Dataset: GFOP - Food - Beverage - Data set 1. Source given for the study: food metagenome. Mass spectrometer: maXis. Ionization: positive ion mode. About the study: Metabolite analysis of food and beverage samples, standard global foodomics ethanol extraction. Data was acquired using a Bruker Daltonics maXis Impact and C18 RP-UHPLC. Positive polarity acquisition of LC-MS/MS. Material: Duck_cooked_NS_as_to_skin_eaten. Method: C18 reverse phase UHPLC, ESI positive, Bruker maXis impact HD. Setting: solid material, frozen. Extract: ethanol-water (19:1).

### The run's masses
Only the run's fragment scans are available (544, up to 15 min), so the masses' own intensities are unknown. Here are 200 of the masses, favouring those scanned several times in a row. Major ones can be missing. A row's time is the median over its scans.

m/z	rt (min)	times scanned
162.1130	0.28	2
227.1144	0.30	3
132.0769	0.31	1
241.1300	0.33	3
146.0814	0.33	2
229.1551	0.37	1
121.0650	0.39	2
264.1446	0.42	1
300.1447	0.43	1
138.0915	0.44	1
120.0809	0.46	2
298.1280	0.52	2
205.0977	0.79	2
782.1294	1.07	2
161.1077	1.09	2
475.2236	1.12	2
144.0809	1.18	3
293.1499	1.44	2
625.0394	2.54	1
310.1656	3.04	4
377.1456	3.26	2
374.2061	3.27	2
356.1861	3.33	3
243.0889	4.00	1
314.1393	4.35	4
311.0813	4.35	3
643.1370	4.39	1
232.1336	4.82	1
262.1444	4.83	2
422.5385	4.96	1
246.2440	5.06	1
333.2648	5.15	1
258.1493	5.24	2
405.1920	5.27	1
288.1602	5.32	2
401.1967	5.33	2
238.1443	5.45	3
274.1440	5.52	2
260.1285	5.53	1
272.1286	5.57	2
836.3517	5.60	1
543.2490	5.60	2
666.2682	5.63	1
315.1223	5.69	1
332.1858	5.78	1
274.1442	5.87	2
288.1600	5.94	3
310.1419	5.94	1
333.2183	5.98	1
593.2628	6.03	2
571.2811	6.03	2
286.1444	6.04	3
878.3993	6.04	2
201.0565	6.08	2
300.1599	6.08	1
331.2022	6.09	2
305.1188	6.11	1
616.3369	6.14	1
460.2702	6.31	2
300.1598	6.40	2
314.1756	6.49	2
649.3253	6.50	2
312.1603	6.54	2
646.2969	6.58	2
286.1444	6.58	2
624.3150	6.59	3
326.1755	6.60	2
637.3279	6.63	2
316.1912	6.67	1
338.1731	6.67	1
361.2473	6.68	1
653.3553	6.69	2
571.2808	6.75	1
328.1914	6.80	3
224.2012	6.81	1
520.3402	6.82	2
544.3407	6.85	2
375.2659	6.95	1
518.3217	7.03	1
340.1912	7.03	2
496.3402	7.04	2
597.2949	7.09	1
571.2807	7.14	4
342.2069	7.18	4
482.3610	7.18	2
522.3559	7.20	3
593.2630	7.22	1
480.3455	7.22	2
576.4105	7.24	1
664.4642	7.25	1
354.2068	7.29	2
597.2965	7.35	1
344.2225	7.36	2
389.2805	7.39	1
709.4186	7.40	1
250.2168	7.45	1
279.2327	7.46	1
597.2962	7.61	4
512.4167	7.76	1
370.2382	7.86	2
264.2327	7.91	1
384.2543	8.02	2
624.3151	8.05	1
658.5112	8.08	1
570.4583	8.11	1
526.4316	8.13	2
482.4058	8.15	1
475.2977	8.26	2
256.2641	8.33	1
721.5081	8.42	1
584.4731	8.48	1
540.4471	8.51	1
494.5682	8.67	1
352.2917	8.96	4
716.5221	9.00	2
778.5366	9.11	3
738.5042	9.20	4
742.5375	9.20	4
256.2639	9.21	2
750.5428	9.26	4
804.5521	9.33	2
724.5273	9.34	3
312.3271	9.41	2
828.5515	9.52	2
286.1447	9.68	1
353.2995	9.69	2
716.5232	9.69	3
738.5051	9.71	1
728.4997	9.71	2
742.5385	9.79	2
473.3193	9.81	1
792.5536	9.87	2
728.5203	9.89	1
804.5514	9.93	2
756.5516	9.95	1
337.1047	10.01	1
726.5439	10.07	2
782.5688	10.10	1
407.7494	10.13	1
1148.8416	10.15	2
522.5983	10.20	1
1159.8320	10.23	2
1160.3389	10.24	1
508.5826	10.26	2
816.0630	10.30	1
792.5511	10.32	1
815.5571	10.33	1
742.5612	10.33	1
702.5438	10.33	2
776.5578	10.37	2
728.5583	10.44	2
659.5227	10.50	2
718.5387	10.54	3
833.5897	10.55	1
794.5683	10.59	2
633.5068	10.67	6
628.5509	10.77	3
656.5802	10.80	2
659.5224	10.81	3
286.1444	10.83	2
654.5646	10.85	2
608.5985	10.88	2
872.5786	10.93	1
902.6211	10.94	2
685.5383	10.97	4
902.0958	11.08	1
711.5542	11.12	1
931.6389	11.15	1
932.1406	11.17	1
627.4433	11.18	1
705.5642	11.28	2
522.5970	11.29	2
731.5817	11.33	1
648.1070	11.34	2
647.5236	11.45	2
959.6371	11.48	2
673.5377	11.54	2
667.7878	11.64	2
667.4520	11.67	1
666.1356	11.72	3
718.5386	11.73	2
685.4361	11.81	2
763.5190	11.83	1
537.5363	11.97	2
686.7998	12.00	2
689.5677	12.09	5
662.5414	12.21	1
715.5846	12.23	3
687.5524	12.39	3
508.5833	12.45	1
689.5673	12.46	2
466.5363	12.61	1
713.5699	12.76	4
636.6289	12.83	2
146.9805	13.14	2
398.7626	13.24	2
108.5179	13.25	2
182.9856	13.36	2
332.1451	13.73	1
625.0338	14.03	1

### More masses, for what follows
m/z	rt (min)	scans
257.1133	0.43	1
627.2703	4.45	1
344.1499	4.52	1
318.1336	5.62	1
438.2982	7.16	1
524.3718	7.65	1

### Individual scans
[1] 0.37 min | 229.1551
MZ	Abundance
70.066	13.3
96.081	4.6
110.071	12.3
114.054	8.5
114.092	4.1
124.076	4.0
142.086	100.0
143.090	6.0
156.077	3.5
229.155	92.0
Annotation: Tentatively Tmap, CC(C(=O)N1CCCC1C(=O)[O-])[N+](C)(C)C (C11H21N2O3, [M]+). (p = 0.68).
Assigned peaks:
- m/z 229.155 precursor
- m/z 142.086 C7H12NO2+ (C4H9NO lost)
- m/z 114.092 C6H12NO+
- m/z 114.054 C5H8NO2+
- m/z 96.081 C6H10N+
- m/z 70.066 C4H8N+
Chance of each structure:
- Tmap, CC(C(=O)N1CCCC1C(=O)[O-])[N+](C)(C)C as [M]+ (68%)
- C[N+](C)(C)CCC(=O)N1CCCC1C(=O)O as [M]+ (in silico) (3%)
- not listed (29%)

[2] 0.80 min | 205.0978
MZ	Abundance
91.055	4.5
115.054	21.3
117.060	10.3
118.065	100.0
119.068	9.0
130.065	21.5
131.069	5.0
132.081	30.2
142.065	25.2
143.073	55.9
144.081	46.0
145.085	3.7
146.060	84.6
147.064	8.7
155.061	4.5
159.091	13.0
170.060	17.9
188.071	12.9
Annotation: C11H12N2O2, seen as [M+H]+. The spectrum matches Tryptophan, c12ccccc1[nH]cc2CC(N)C(=O)O (MSI level 2).
Assigned peaks:
- m/z 188.071 C11H10NO2+ (NH3 lost)
- m/z 170.060 C11H8NO+ (H2O + NH3 lost)
- m/z 159.091 C10H11N2+ tryptophan immonium
- m/z 146.060 C9H8NO+ (C2H5NO lost)
- m/z 144.081 C10H10N+ (CH3NO2 lost)
- m/z 143.073 C10H9N+•
- m/z 142.065 C10H8N+ (CH5NO2 lost)
- m/z 132.081 C9H10N+ (C2H3NO2 lost)
- m/z 130.065 C9H8N+ indolylmethyl (quinolinium)
- m/z 118.065 C8H8N+ (C3H5NO2 lost)
- m/z 115.054 C9H7+ (C2H6N2O2 lost)
- m/z 91.055 C7H7+

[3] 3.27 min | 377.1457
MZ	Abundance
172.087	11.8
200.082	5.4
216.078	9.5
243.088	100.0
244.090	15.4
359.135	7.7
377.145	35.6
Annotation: Putatively Riboflavin (C17H20N4O6, [M+H]+): Cc1cc2nc3c(O)nc(=O)nc-3n(CC(O)C(O)C(O)CO)c2cc1C. Compound class: Pteridines and derivatives.
Assigned peaks:
- m/z 377.145 precursor
- m/z 359.135 C17H19N4O5+ (H2O lost)
- m/z 200.082 C11H10N3O+
- m/z 172.087 C10H10N3+

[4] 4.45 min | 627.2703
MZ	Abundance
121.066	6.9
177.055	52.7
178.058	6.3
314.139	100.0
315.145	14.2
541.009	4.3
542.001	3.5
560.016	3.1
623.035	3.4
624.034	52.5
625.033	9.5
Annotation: [2M+H]+ of C18H19NO4, probably feruloyltyramine, COc1cc(C=CC(=O)NCCc2ccc(O)cc2)ccc1O. This ion alone may not settle the call. (p = 0.76).
Assigned peaks:
- m/z 314.139 C18H20NO4+
- m/z 177.055 C10H9O3+ feruloyl acylium

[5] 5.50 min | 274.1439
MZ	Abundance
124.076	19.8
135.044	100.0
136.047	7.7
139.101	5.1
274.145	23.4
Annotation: [M+H]+ of C16H19NO3, probably Piperamide-C5:1, O=C(C=CCCc1ccc2c(c1)OCO2)N1CCCC1. (p = 0.71). Likely class: Benzodioxoles.
Assigned peaks:
- m/z 274.145 precursor
- m/z 135.044 C8H7O2+ methylenedioxybenzyl or methoxybenzoyl
- m/z 124.076 C7H10NO+
Chance of each structure for C16H19NO3 [M+H]+:
- Piperamide-C5:1, O=C(C=CCCc1ccc2c(c1)OCO2)N1CCCC1 (71%)
- not listed (29%)

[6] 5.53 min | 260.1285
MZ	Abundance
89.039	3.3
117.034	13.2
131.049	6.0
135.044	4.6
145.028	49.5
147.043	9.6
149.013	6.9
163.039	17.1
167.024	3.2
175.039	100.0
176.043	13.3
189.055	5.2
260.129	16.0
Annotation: [M+H]+, C15H17NO3, O=C(C=Cc1ccc2c(c1)OCO2)N1CCCCC1, Ilepcimide [level 2]. (Phenylpropanoids and polyketides / Cinnamic acids and derivatives).
Assigned peaks:
- m/z 260.129 precursor
- m/z 175.039 C10H7O3+ (C5H11N lost)
- m/z 163.039 C9H7O3+ caffeoyl acylium
- m/z 145.028 C9H5O2+
- m/z 135.044 C8H7O2+
- m/z 117.034 C8H5O+
- m/z 89.039 C7H5+

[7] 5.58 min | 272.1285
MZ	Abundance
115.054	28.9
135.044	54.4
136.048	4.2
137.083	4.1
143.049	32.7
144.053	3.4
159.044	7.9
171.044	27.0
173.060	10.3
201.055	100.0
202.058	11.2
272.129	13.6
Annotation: Putatively Piperyline (C16H17NO3, [M+H]+): O=C(C=CC=Cc1ccc2c(c1)OCO2)N1CCCC1.
Assigned peaks:
- m/z 272.129 precursor
- m/z 201.055 C12H9O3+ (C4H9N lost)
- m/z 173.060 C11H9O2+ (C5H9NO lost)
- m/z 171.044 C11H7O2+
- m/z 159.044 C10H7O2+
- m/z 143.049 C10H7O+
- m/z 135.044 C8H7O2+
- m/z 115.054 C9H7+

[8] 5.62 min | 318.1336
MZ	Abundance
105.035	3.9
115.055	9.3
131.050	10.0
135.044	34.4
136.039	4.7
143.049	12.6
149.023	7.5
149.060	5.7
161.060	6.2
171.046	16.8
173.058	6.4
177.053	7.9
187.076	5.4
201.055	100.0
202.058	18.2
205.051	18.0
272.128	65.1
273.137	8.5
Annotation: [M+H]+ of C17H19NO5, probably CC(C)C(NC(=O)C=CC=Cc1ccc2c(c1)OCO2)C(=O)O. (p = 0.72).
Assigned peaks:
- m/z 272.128 C16H18NO3+ (CH2O2 lost)
- m/z 201.055 C12H9O3+
- m/z 187.076 C12H11O2+
- m/z 161.060 C10H9O2+
- m/z 149.060 C9H9O2+
- m/z 149.023 C8H5O3+
- m/z 143.049 C10H7O+
- m/z 136.039 C7H6NO2+
- m/z 135.044 C8H7O2+
- m/z 131.050 C9H7O+
- m/z 115.055 C9H7+
Chance of each structure for C17H19NO5 [M+H]+:
- CC(C)C(NC(=O)C=CC=Cc1ccc2c(c1)OCO2)C(=O)O (72%)
- not listed (28%)

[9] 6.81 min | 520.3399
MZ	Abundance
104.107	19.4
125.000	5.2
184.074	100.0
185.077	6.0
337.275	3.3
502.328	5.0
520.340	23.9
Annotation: lysophosphatidylcholine; LPC 18:2; C26H50NO7P; [M+H]+.
Assigned peaks:
- m/z 520.340 precursor
- m/z 502.328 C26H49NO6P+ (H2O lost)
- m/z 184.074 C5H15NO4P+
- m/z 125.000 C2H6O4P+
- m/z 104.107 C5H14NO+

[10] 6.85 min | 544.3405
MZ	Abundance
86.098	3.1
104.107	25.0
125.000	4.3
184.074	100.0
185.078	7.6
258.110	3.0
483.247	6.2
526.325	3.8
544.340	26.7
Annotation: [M+H]+ of LPC 20:4, C28H50NO7P (rule-based lipid annotation).
Assigned peaks:
- m/z 544.340 precursor
- m/z 184.074 C5H15NO4P+
- m/z 125.000 C2H6O4P+
- m/z 104.107 C5H14NO+

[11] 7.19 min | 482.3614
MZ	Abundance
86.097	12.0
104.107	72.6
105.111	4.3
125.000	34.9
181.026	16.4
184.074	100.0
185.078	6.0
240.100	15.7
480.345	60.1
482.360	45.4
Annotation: Tentative: LPC O-16:0 (C24H52NO6P, [M+H]+). The spectrum gives chain length, not branching or attachment site.
Assigned peaks:
- m/z 482.360 precursor
- m/z 240.100 C8H19NO5P+
- m/z 184.074 C5H15NO4P+
- m/z 181.026 C5H10O5P+
- m/z 125.000 C2H6O4P+
- m/z 104.107 C5H14NO+

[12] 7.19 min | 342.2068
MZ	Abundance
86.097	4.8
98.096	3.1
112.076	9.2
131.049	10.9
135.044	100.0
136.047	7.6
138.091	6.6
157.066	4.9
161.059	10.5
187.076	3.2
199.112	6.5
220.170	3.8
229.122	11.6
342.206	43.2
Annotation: Neutral formula C21H27NO3 ([M+H]+); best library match Pipernonaline, SMILES O=C(C=CCCCCC=Cc1ccc2c(c1)OCO2)N1CCCCC1. (Organoheterocyclic compounds > Benzodioxoles).
Assigned peaks:
- m/z 342.206 precursor
- m/z 229.122 C15H17O2+
- m/z 220.170 C14H22NO+
- m/z 199.112 C14H15O+
- m/z 187.076 C12H11O2+
- m/z 157.066 C11H9O+
- m/z 138.091 C8H12NO+
- m/z 135.044 C8H7O2+
- m/z 131.049 C9H7O+
- m/z 112.076 C6H10NO+
- m/z 98.096 C6H12N+
- m/z 86.097 C5H12N+

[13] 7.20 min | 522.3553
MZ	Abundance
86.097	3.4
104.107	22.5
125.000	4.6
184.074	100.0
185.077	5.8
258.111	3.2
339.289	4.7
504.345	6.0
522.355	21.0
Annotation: Fragments are those of a lysophosphatidylcholine. Mass fits LPC 18:1, C26H52NO7P, as [M+H]+.
Assigned peaks:
- m/z 522.355 precursor
- m/z 504.345 C26H51NO6P+ (H2O lost)
- m/z 339.289 C21H39O3+
- m/z 184.074 C5H15NO4P+
- m/z 125.000 C2H6O4P+
- m/z 104.107 C5H14NO+

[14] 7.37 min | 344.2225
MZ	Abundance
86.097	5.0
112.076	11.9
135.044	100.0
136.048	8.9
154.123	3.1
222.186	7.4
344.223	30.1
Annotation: Putatively Piperolein B (C21H29NO3, [M+H]+): O=C(CCCCCCC=Cc1ccc2c(c1)OCO2)N1CCCCC1. Compound class: Benzodioxoles.
Assigned peaks:
- m/z 344.223 precursor
- m/z 222.186 C14H24NO+
- m/z 154.123 C9H16NO+
- m/z 135.044 C8H7O2+
- m/z 112.076 C6H10NO+
- m/z 86.097 C5H12N+

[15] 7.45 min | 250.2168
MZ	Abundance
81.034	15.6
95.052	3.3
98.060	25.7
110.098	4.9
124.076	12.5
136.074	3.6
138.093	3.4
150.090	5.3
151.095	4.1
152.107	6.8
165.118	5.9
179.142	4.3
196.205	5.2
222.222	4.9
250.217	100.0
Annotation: Tentatively the lipid FA 12:2 amide of pyrrolidine (C16H27NO, [M+H]+). (p = 0.67).
Assigned peaks:
- m/z 250.217 precursor
- m/z 222.222 C15H28N+ (CO lost)
- m/z 196.205 C13H26N+ (C3H2O lost)
- m/z 152.107 C9H14NO+ (C7H14 lost)
- m/z 124.076 C7H10NO+
- m/z 98.060 C5H8NO+
- m/z 81.034 C5H5O+

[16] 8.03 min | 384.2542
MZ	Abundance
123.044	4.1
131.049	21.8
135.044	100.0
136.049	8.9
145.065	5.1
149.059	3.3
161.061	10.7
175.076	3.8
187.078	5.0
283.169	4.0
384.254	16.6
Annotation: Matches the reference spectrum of guineensine. Formula C24H33NO3, ion [M+H]+, structure c12ccc(C=CCCCCCCC=CC=CC(=O)NCC(C)C)cc1OCO2. Chain, branch and double-bond positions are not determined.
Assigned peaks:
- m/z 384.254 precursor
- m/z 283.169 C19H23O2+
- m/z 175.076 C11H11O2+
- m/z 145.065 C10H9O+
- m/z 135.044 C8H7O2+
- m/z 131.049 C9H7O+
- m/z 123.044 C7H7O2+

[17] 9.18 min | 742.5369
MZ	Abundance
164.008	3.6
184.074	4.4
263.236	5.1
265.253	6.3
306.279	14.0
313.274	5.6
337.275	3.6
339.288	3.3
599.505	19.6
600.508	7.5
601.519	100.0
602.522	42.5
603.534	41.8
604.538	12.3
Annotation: phosphatidylethanolamine; PE 36:3; C41H76NO8P; [M+H]+.
Assigned peaks:
- m/z 603.534 C39H71O4+
- m/z 601.519 C39H69O4+
- m/z 599.505 C39H67O4+
- m/z 313.274 C19H37O3+
- m/z 306.279 C20H36NO+
- m/z 265.253 C18H33O+

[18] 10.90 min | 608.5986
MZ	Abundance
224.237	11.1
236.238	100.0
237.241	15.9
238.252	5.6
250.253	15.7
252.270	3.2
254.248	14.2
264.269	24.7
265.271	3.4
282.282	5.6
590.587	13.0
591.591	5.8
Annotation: Tentatively the lipid Cer 39:1;O2 (C39H77NO3, [M+H]+). (p = 0.66).
Assigned peaks:
- m/z 590.587 C39H76NO2+ (H2O lost)
- m/z 264.269 C18H34N+
- m/z 254.248 C16H32NO+
- m/z 250.253 C17H32N+
- m/z 236.238 C16H30N+
- m/z 224.237 C15H30N+

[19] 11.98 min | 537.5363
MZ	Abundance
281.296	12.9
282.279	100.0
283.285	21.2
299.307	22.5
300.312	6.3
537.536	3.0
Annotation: Tentatively N-[2-(hexadecanoylamino)ethyl]hexadecanamide, CCCCCCCCCCCCCCCC(=O)NCCNC(=O)CCCCCCCCCCCCCCC or a related isomer (C34H68N2O2, [M+H]+). (p = 0.68). Likely class: Fatty Acyls.
Assigned peaks:
- m/z 537.536 precursor
- m/z 299.307 C18H39N2O+
- m/z 282.279 C18H36NO+
- m/z 281.296 C18H37N2+

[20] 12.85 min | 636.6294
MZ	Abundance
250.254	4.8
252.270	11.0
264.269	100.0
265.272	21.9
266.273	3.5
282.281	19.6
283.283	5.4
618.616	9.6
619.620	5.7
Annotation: ceramide; Cer 18:1;O2/23:0; C41H81NO3; [M+H]+.
Assigned peaks:
- m/z 618.616 C41H80NO2+ (H2O lost)
- m/z 264.269 C18H34N+
- m/z 252.270 C17H34N+
- m/z 250.254 C17H32N+

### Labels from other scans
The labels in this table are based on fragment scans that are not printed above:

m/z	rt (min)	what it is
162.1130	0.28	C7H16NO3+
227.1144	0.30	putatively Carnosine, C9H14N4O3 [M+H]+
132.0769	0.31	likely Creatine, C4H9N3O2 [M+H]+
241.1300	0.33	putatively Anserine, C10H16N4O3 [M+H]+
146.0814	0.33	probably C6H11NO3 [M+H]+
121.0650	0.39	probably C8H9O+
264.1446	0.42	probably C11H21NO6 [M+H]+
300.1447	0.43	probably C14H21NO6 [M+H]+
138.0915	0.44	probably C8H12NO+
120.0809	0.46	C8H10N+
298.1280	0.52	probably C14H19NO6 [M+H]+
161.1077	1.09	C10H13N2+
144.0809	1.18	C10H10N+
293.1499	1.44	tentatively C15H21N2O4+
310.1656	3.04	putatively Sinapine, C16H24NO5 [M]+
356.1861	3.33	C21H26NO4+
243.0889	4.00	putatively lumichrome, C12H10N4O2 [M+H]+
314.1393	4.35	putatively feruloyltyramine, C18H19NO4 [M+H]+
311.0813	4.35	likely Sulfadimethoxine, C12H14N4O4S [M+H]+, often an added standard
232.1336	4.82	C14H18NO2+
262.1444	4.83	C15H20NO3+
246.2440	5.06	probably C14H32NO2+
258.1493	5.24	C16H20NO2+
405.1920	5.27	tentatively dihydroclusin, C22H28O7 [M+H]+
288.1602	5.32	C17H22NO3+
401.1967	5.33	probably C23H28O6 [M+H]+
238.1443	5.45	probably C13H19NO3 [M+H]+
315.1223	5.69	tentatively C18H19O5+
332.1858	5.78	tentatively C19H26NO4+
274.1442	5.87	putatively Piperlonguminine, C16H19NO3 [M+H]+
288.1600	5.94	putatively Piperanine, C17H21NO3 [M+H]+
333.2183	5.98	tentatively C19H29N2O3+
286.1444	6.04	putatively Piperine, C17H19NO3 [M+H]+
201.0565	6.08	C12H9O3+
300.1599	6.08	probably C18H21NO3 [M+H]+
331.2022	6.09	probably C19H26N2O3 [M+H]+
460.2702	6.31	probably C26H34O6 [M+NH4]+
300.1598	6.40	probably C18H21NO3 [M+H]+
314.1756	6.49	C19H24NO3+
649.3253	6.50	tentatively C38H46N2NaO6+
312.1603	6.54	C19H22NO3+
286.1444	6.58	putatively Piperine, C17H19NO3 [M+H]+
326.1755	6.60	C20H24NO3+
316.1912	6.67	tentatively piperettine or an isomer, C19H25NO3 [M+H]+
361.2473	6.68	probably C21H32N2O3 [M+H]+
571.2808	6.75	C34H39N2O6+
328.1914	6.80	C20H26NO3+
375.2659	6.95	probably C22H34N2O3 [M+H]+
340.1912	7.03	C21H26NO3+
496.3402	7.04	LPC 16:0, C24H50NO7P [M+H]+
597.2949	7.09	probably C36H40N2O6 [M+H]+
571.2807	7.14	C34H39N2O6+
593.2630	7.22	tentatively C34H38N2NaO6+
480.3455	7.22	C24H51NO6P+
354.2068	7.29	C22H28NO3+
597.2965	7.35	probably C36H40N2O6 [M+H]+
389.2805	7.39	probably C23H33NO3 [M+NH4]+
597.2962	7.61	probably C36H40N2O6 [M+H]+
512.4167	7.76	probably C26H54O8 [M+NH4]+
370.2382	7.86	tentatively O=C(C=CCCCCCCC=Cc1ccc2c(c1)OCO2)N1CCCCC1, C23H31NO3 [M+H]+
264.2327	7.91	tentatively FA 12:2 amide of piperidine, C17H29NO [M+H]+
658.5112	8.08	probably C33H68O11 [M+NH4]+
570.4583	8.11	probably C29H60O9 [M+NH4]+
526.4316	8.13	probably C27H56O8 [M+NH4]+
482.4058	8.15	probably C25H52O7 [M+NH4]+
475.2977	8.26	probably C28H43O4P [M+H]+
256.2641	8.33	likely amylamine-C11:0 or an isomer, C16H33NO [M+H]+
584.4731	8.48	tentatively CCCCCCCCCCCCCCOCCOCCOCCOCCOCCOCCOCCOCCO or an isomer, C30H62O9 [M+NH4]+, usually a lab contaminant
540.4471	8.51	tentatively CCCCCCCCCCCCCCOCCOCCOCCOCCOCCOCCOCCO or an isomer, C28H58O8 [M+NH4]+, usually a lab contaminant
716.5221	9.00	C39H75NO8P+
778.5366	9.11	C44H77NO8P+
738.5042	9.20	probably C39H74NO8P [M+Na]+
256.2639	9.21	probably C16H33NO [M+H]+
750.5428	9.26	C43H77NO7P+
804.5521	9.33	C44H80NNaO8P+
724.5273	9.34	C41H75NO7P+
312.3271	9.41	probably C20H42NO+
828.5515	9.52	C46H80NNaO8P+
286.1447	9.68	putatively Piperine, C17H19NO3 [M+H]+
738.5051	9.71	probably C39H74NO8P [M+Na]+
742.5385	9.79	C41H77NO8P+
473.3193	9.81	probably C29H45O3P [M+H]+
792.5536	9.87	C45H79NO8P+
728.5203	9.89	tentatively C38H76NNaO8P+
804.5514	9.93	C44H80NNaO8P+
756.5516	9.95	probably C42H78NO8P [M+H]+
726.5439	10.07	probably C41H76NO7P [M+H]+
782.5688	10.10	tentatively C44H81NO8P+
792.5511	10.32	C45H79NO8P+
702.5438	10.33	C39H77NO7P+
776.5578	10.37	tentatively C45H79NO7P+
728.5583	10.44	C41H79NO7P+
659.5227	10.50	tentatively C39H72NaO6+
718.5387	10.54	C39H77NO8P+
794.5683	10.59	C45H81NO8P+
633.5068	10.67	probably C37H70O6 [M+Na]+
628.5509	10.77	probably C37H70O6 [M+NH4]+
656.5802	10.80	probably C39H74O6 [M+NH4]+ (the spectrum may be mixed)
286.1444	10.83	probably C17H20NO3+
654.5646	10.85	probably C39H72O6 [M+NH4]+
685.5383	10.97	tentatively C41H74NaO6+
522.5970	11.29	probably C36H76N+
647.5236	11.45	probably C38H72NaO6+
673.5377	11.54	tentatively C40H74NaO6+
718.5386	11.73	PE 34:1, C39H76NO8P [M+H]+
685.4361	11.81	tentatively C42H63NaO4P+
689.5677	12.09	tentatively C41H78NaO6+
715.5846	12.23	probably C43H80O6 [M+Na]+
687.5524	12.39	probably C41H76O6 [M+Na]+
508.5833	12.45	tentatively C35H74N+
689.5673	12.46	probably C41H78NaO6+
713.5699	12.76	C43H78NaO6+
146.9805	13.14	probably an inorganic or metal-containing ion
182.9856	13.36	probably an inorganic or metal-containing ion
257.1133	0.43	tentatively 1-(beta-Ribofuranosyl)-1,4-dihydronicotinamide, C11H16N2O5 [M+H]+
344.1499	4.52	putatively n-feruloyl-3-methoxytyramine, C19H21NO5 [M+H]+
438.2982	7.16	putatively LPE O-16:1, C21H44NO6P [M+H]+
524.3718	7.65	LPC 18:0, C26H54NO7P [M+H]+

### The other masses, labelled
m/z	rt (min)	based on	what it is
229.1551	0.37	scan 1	tentatively Tmap, C11H21N2O3 [M]+
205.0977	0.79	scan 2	putatively Tryptophan, C11H12N2O2 [M+H]+
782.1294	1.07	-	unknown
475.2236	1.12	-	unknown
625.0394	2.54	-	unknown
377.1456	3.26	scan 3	putatively Riboflavin, C17H20N4O6 [M+H]+
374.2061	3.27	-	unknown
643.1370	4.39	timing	probably [2M+Na]+ of the molecule that gives 311.0813 (likely Sulfadimethoxine), often an added standard
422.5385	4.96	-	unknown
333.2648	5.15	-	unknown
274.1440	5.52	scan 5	likely Piperamide-C5:1, C16H19NO3 [M+H]+
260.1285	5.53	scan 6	putatively Ilepcimide, C15H17NO3 [M+H]+
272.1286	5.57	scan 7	putatively Piperyline, C16H17NO3 [M+H]+
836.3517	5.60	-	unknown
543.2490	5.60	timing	probably [2M+H]+ of the molecule that gives 272.1286 (putatively Piperyline)
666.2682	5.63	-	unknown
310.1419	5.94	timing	probably [M+Na]+ of the molecule that gives 288.1600 (putatively Piperanine)
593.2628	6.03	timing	probably [2M+Na]+ of the molecule that gives 286.1444 (putatively Piperine)
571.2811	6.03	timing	probably [2M+H]+ of the molecule that gives 286.1444 (putatively Piperine)
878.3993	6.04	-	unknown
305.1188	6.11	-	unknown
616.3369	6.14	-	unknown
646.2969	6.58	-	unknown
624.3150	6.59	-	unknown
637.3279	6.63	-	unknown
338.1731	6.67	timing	probably [M+Na]+ of the molecule that gives 316.1912 (tentatively piperettine or an isomer)
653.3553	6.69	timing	probably [2M+Na]+ of the molecule that gives 316.1912 (tentatively piperettine or an isomer)
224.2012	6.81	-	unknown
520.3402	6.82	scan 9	LPC 18:2, C26H50NO7P [M+H]+
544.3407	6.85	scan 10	LPC 20:4, C28H50NO7P [M+H]+
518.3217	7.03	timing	probably [M+Na]+ of the molecule that gives 496.3402 (LPC 16:0)
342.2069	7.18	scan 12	putatively Pipernonaline, C21H27NO3 [M+H]+
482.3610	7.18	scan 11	tentatively LPC O-16:0 or an isomer, C24H52NO6P [M+H]+
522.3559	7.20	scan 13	LPC 18:1, C26H52NO7P [M+H]+
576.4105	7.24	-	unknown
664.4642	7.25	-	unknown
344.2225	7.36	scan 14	putatively Piperolein B, C21H29NO3 [M+H]+
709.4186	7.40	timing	probably [2M+Na]+ of the molecule that gives 344.2225 (putatively Piperolein B)
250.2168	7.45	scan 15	tentatively FA 12:2 amide of pyrrolidine, C16H27NO [M+H]+
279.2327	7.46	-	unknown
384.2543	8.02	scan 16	putatively guineensine or an isomer, C24H33NO3 [M+H]+
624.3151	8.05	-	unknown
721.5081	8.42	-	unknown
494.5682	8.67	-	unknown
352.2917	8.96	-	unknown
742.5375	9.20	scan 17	PE 36:3, C41H76NO8P [M+H]+
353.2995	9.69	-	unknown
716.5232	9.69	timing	probably [M+H]+ of the molecule that gives 738.5051 (C39H74NO8P)
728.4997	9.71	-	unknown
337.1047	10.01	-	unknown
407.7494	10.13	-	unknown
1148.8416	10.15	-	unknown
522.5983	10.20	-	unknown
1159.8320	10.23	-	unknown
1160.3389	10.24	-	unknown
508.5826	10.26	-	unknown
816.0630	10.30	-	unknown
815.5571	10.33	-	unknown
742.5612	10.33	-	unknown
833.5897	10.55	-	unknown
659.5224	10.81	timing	probably [M+Na]+ of the molecule that gives 654.5646 (C39H72O6)
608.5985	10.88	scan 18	tentatively Cer 39:1;O2, C39H77NO3 [M+H]+
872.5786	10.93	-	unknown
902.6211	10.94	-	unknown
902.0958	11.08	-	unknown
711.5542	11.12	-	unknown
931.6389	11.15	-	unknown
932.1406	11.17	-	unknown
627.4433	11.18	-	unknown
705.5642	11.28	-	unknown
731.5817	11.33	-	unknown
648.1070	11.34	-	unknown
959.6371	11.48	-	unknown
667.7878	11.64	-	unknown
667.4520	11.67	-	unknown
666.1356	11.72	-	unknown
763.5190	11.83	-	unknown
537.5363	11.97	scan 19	tentatively N-[2-(hexadecanoylamino)ethyl]hexadecanamide or an isomer, C34H68N2O2 [M+H]+, usually a lab contaminant
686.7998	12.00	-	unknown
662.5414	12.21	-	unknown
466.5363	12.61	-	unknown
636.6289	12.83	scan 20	Cer 18:1;O2/23:0, C41H81NO3 [M+H]+
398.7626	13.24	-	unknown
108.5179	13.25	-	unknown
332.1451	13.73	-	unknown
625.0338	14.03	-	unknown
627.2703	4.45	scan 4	likely feruloyltyramine, C18H19NO4 [2M+H]+
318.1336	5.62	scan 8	likely CC(C)C(NC(=O)C=CC=Cc1ccc2c(c1)OCO2)C(=O)O, C17H19NO5 [M+H]+

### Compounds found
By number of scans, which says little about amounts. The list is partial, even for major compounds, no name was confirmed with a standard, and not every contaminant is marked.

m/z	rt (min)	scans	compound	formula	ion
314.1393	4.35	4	putatively feruloyltyramine	C18H19NO4	[M+H]+
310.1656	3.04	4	putatively Sinapine	C16H24NO5	[M]+
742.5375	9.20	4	PE 36:3	C41H76NO8P	[M+H]+
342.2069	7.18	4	putatively Pipernonaline	C21H27NO3	[M+H]+
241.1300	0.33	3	putatively Anserine	C10H16N4O3	[M+H]+
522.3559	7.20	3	LPC 18:1	C26H52NO7P	[M+H]+
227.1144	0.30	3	putatively Carnosine	C9H14N4O3	[M+H]+
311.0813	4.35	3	likely Sulfadimethoxine, often an added standard	C12H14N4O4S	[M+H]+
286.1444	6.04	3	putatively Piperine	C17H19NO3	[M+H]+
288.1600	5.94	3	putatively Piperanine	C17H21NO3	[M+H]+
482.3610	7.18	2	tentatively LPC O-16:0 or an isomer	C24H52NO6P	[M+H]+
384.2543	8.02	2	putatively guineensine or an isomer	C24H33NO3	[M+H]+
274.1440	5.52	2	likely Piperamide-C5:1	C16H19NO3	[M+H]+
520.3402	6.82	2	LPC 18:2	C26H50NO7P	[M+H]+
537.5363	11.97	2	tentatively N-[2-(hexadecanoylamino)ethyl]hexadecanamide or an isomer, usually a lab contaminant	C34H68N2O2	[M+H]+
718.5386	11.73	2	PE 34:1	C39H76NO8P	[M+H]+
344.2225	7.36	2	putatively Piperolein B	C21H29NO3	[M+H]+
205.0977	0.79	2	putatively Tryptophan	C11H12N2O2	[M+H]+
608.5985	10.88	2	tentatively Cer 39:1;O2	C39H77NO3	[M+H]+
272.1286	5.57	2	putatively Piperyline	C16H17NO3	[M+H]+
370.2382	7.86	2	tentatively O=C(C=CCCCCCCC=Cc1ccc2c(c1)OCO2)N1CCCCC1	C23H31NO3	[M+H]+
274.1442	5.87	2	putatively Piperlonguminine	C16H19NO3	[M+H]+
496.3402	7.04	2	LPC 16:0	C24H50NO7P	[M+H]+
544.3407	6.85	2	LPC 20:4	C28H50NO7P	[M+H]+
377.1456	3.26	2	putatively Riboflavin	C17H20N4O6	[M+H]+
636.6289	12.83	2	Cer 18:1;O2/23:0	C41H81NO3	[M+H]+
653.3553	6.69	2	tentatively piperettine or an isomer	C19H25NO3	probably [2M+Na]+
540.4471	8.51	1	tentatively CCCCCCCCCCCCCCOCCOCCOCCOCCOCCOCCOCCO or an isomer, usually a lab contaminant	C28H58O8	[M+NH4]+
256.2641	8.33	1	likely amylamine-C11:0 or an isomer	C16H33NO	[M+H]+
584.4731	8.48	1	tentatively CCCCCCCCCCCCCCOCCOCCOCCOCCOCCOCCOCCOCCO or an isomer, usually a lab contaminant	C30H62O9	[M+NH4]+
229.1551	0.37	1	tentatively Tmap	C11H21N2O3	[M]+
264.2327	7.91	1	tentatively FA 12:2 amide of piperidine	C17H29NO	[M+H]+
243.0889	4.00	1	putatively lumichrome	C12H10N4O2	[M+H]+
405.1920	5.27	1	tentatively dihydroclusin	C22H28O7	[M+H]+
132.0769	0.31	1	likely Creatine	C4H9N3O2	[M+H]+
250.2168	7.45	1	tentatively FA 12:2 amide of pyrrolidine	C16H27NO	[M+H]+
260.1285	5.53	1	putatively Ilepcimide	C15H17NO3	[M+H]+
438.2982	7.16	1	putatively LPE O-16:1	C21H44NO6P	[M+H]+
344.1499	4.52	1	putatively n-feruloyl-3-methoxytyramine	C19H21NO5	[M+H]+
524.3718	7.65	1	LPC 18:0	C26H54NO7P	[M+H]+
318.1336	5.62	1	likely CC(C)C(NC(=O)C=CC=Cc1ccc2c(c1)OCO2)C(=O)O	C17H19NO5	[M+H]+
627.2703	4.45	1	likely feruloyltyramine	C18H19NO4	[2M+H]+
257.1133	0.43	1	tentatively 1-(beta-Ribofuranosyl)-1,4-dihydronicotinamide	C11H16N2O5	[M+H]+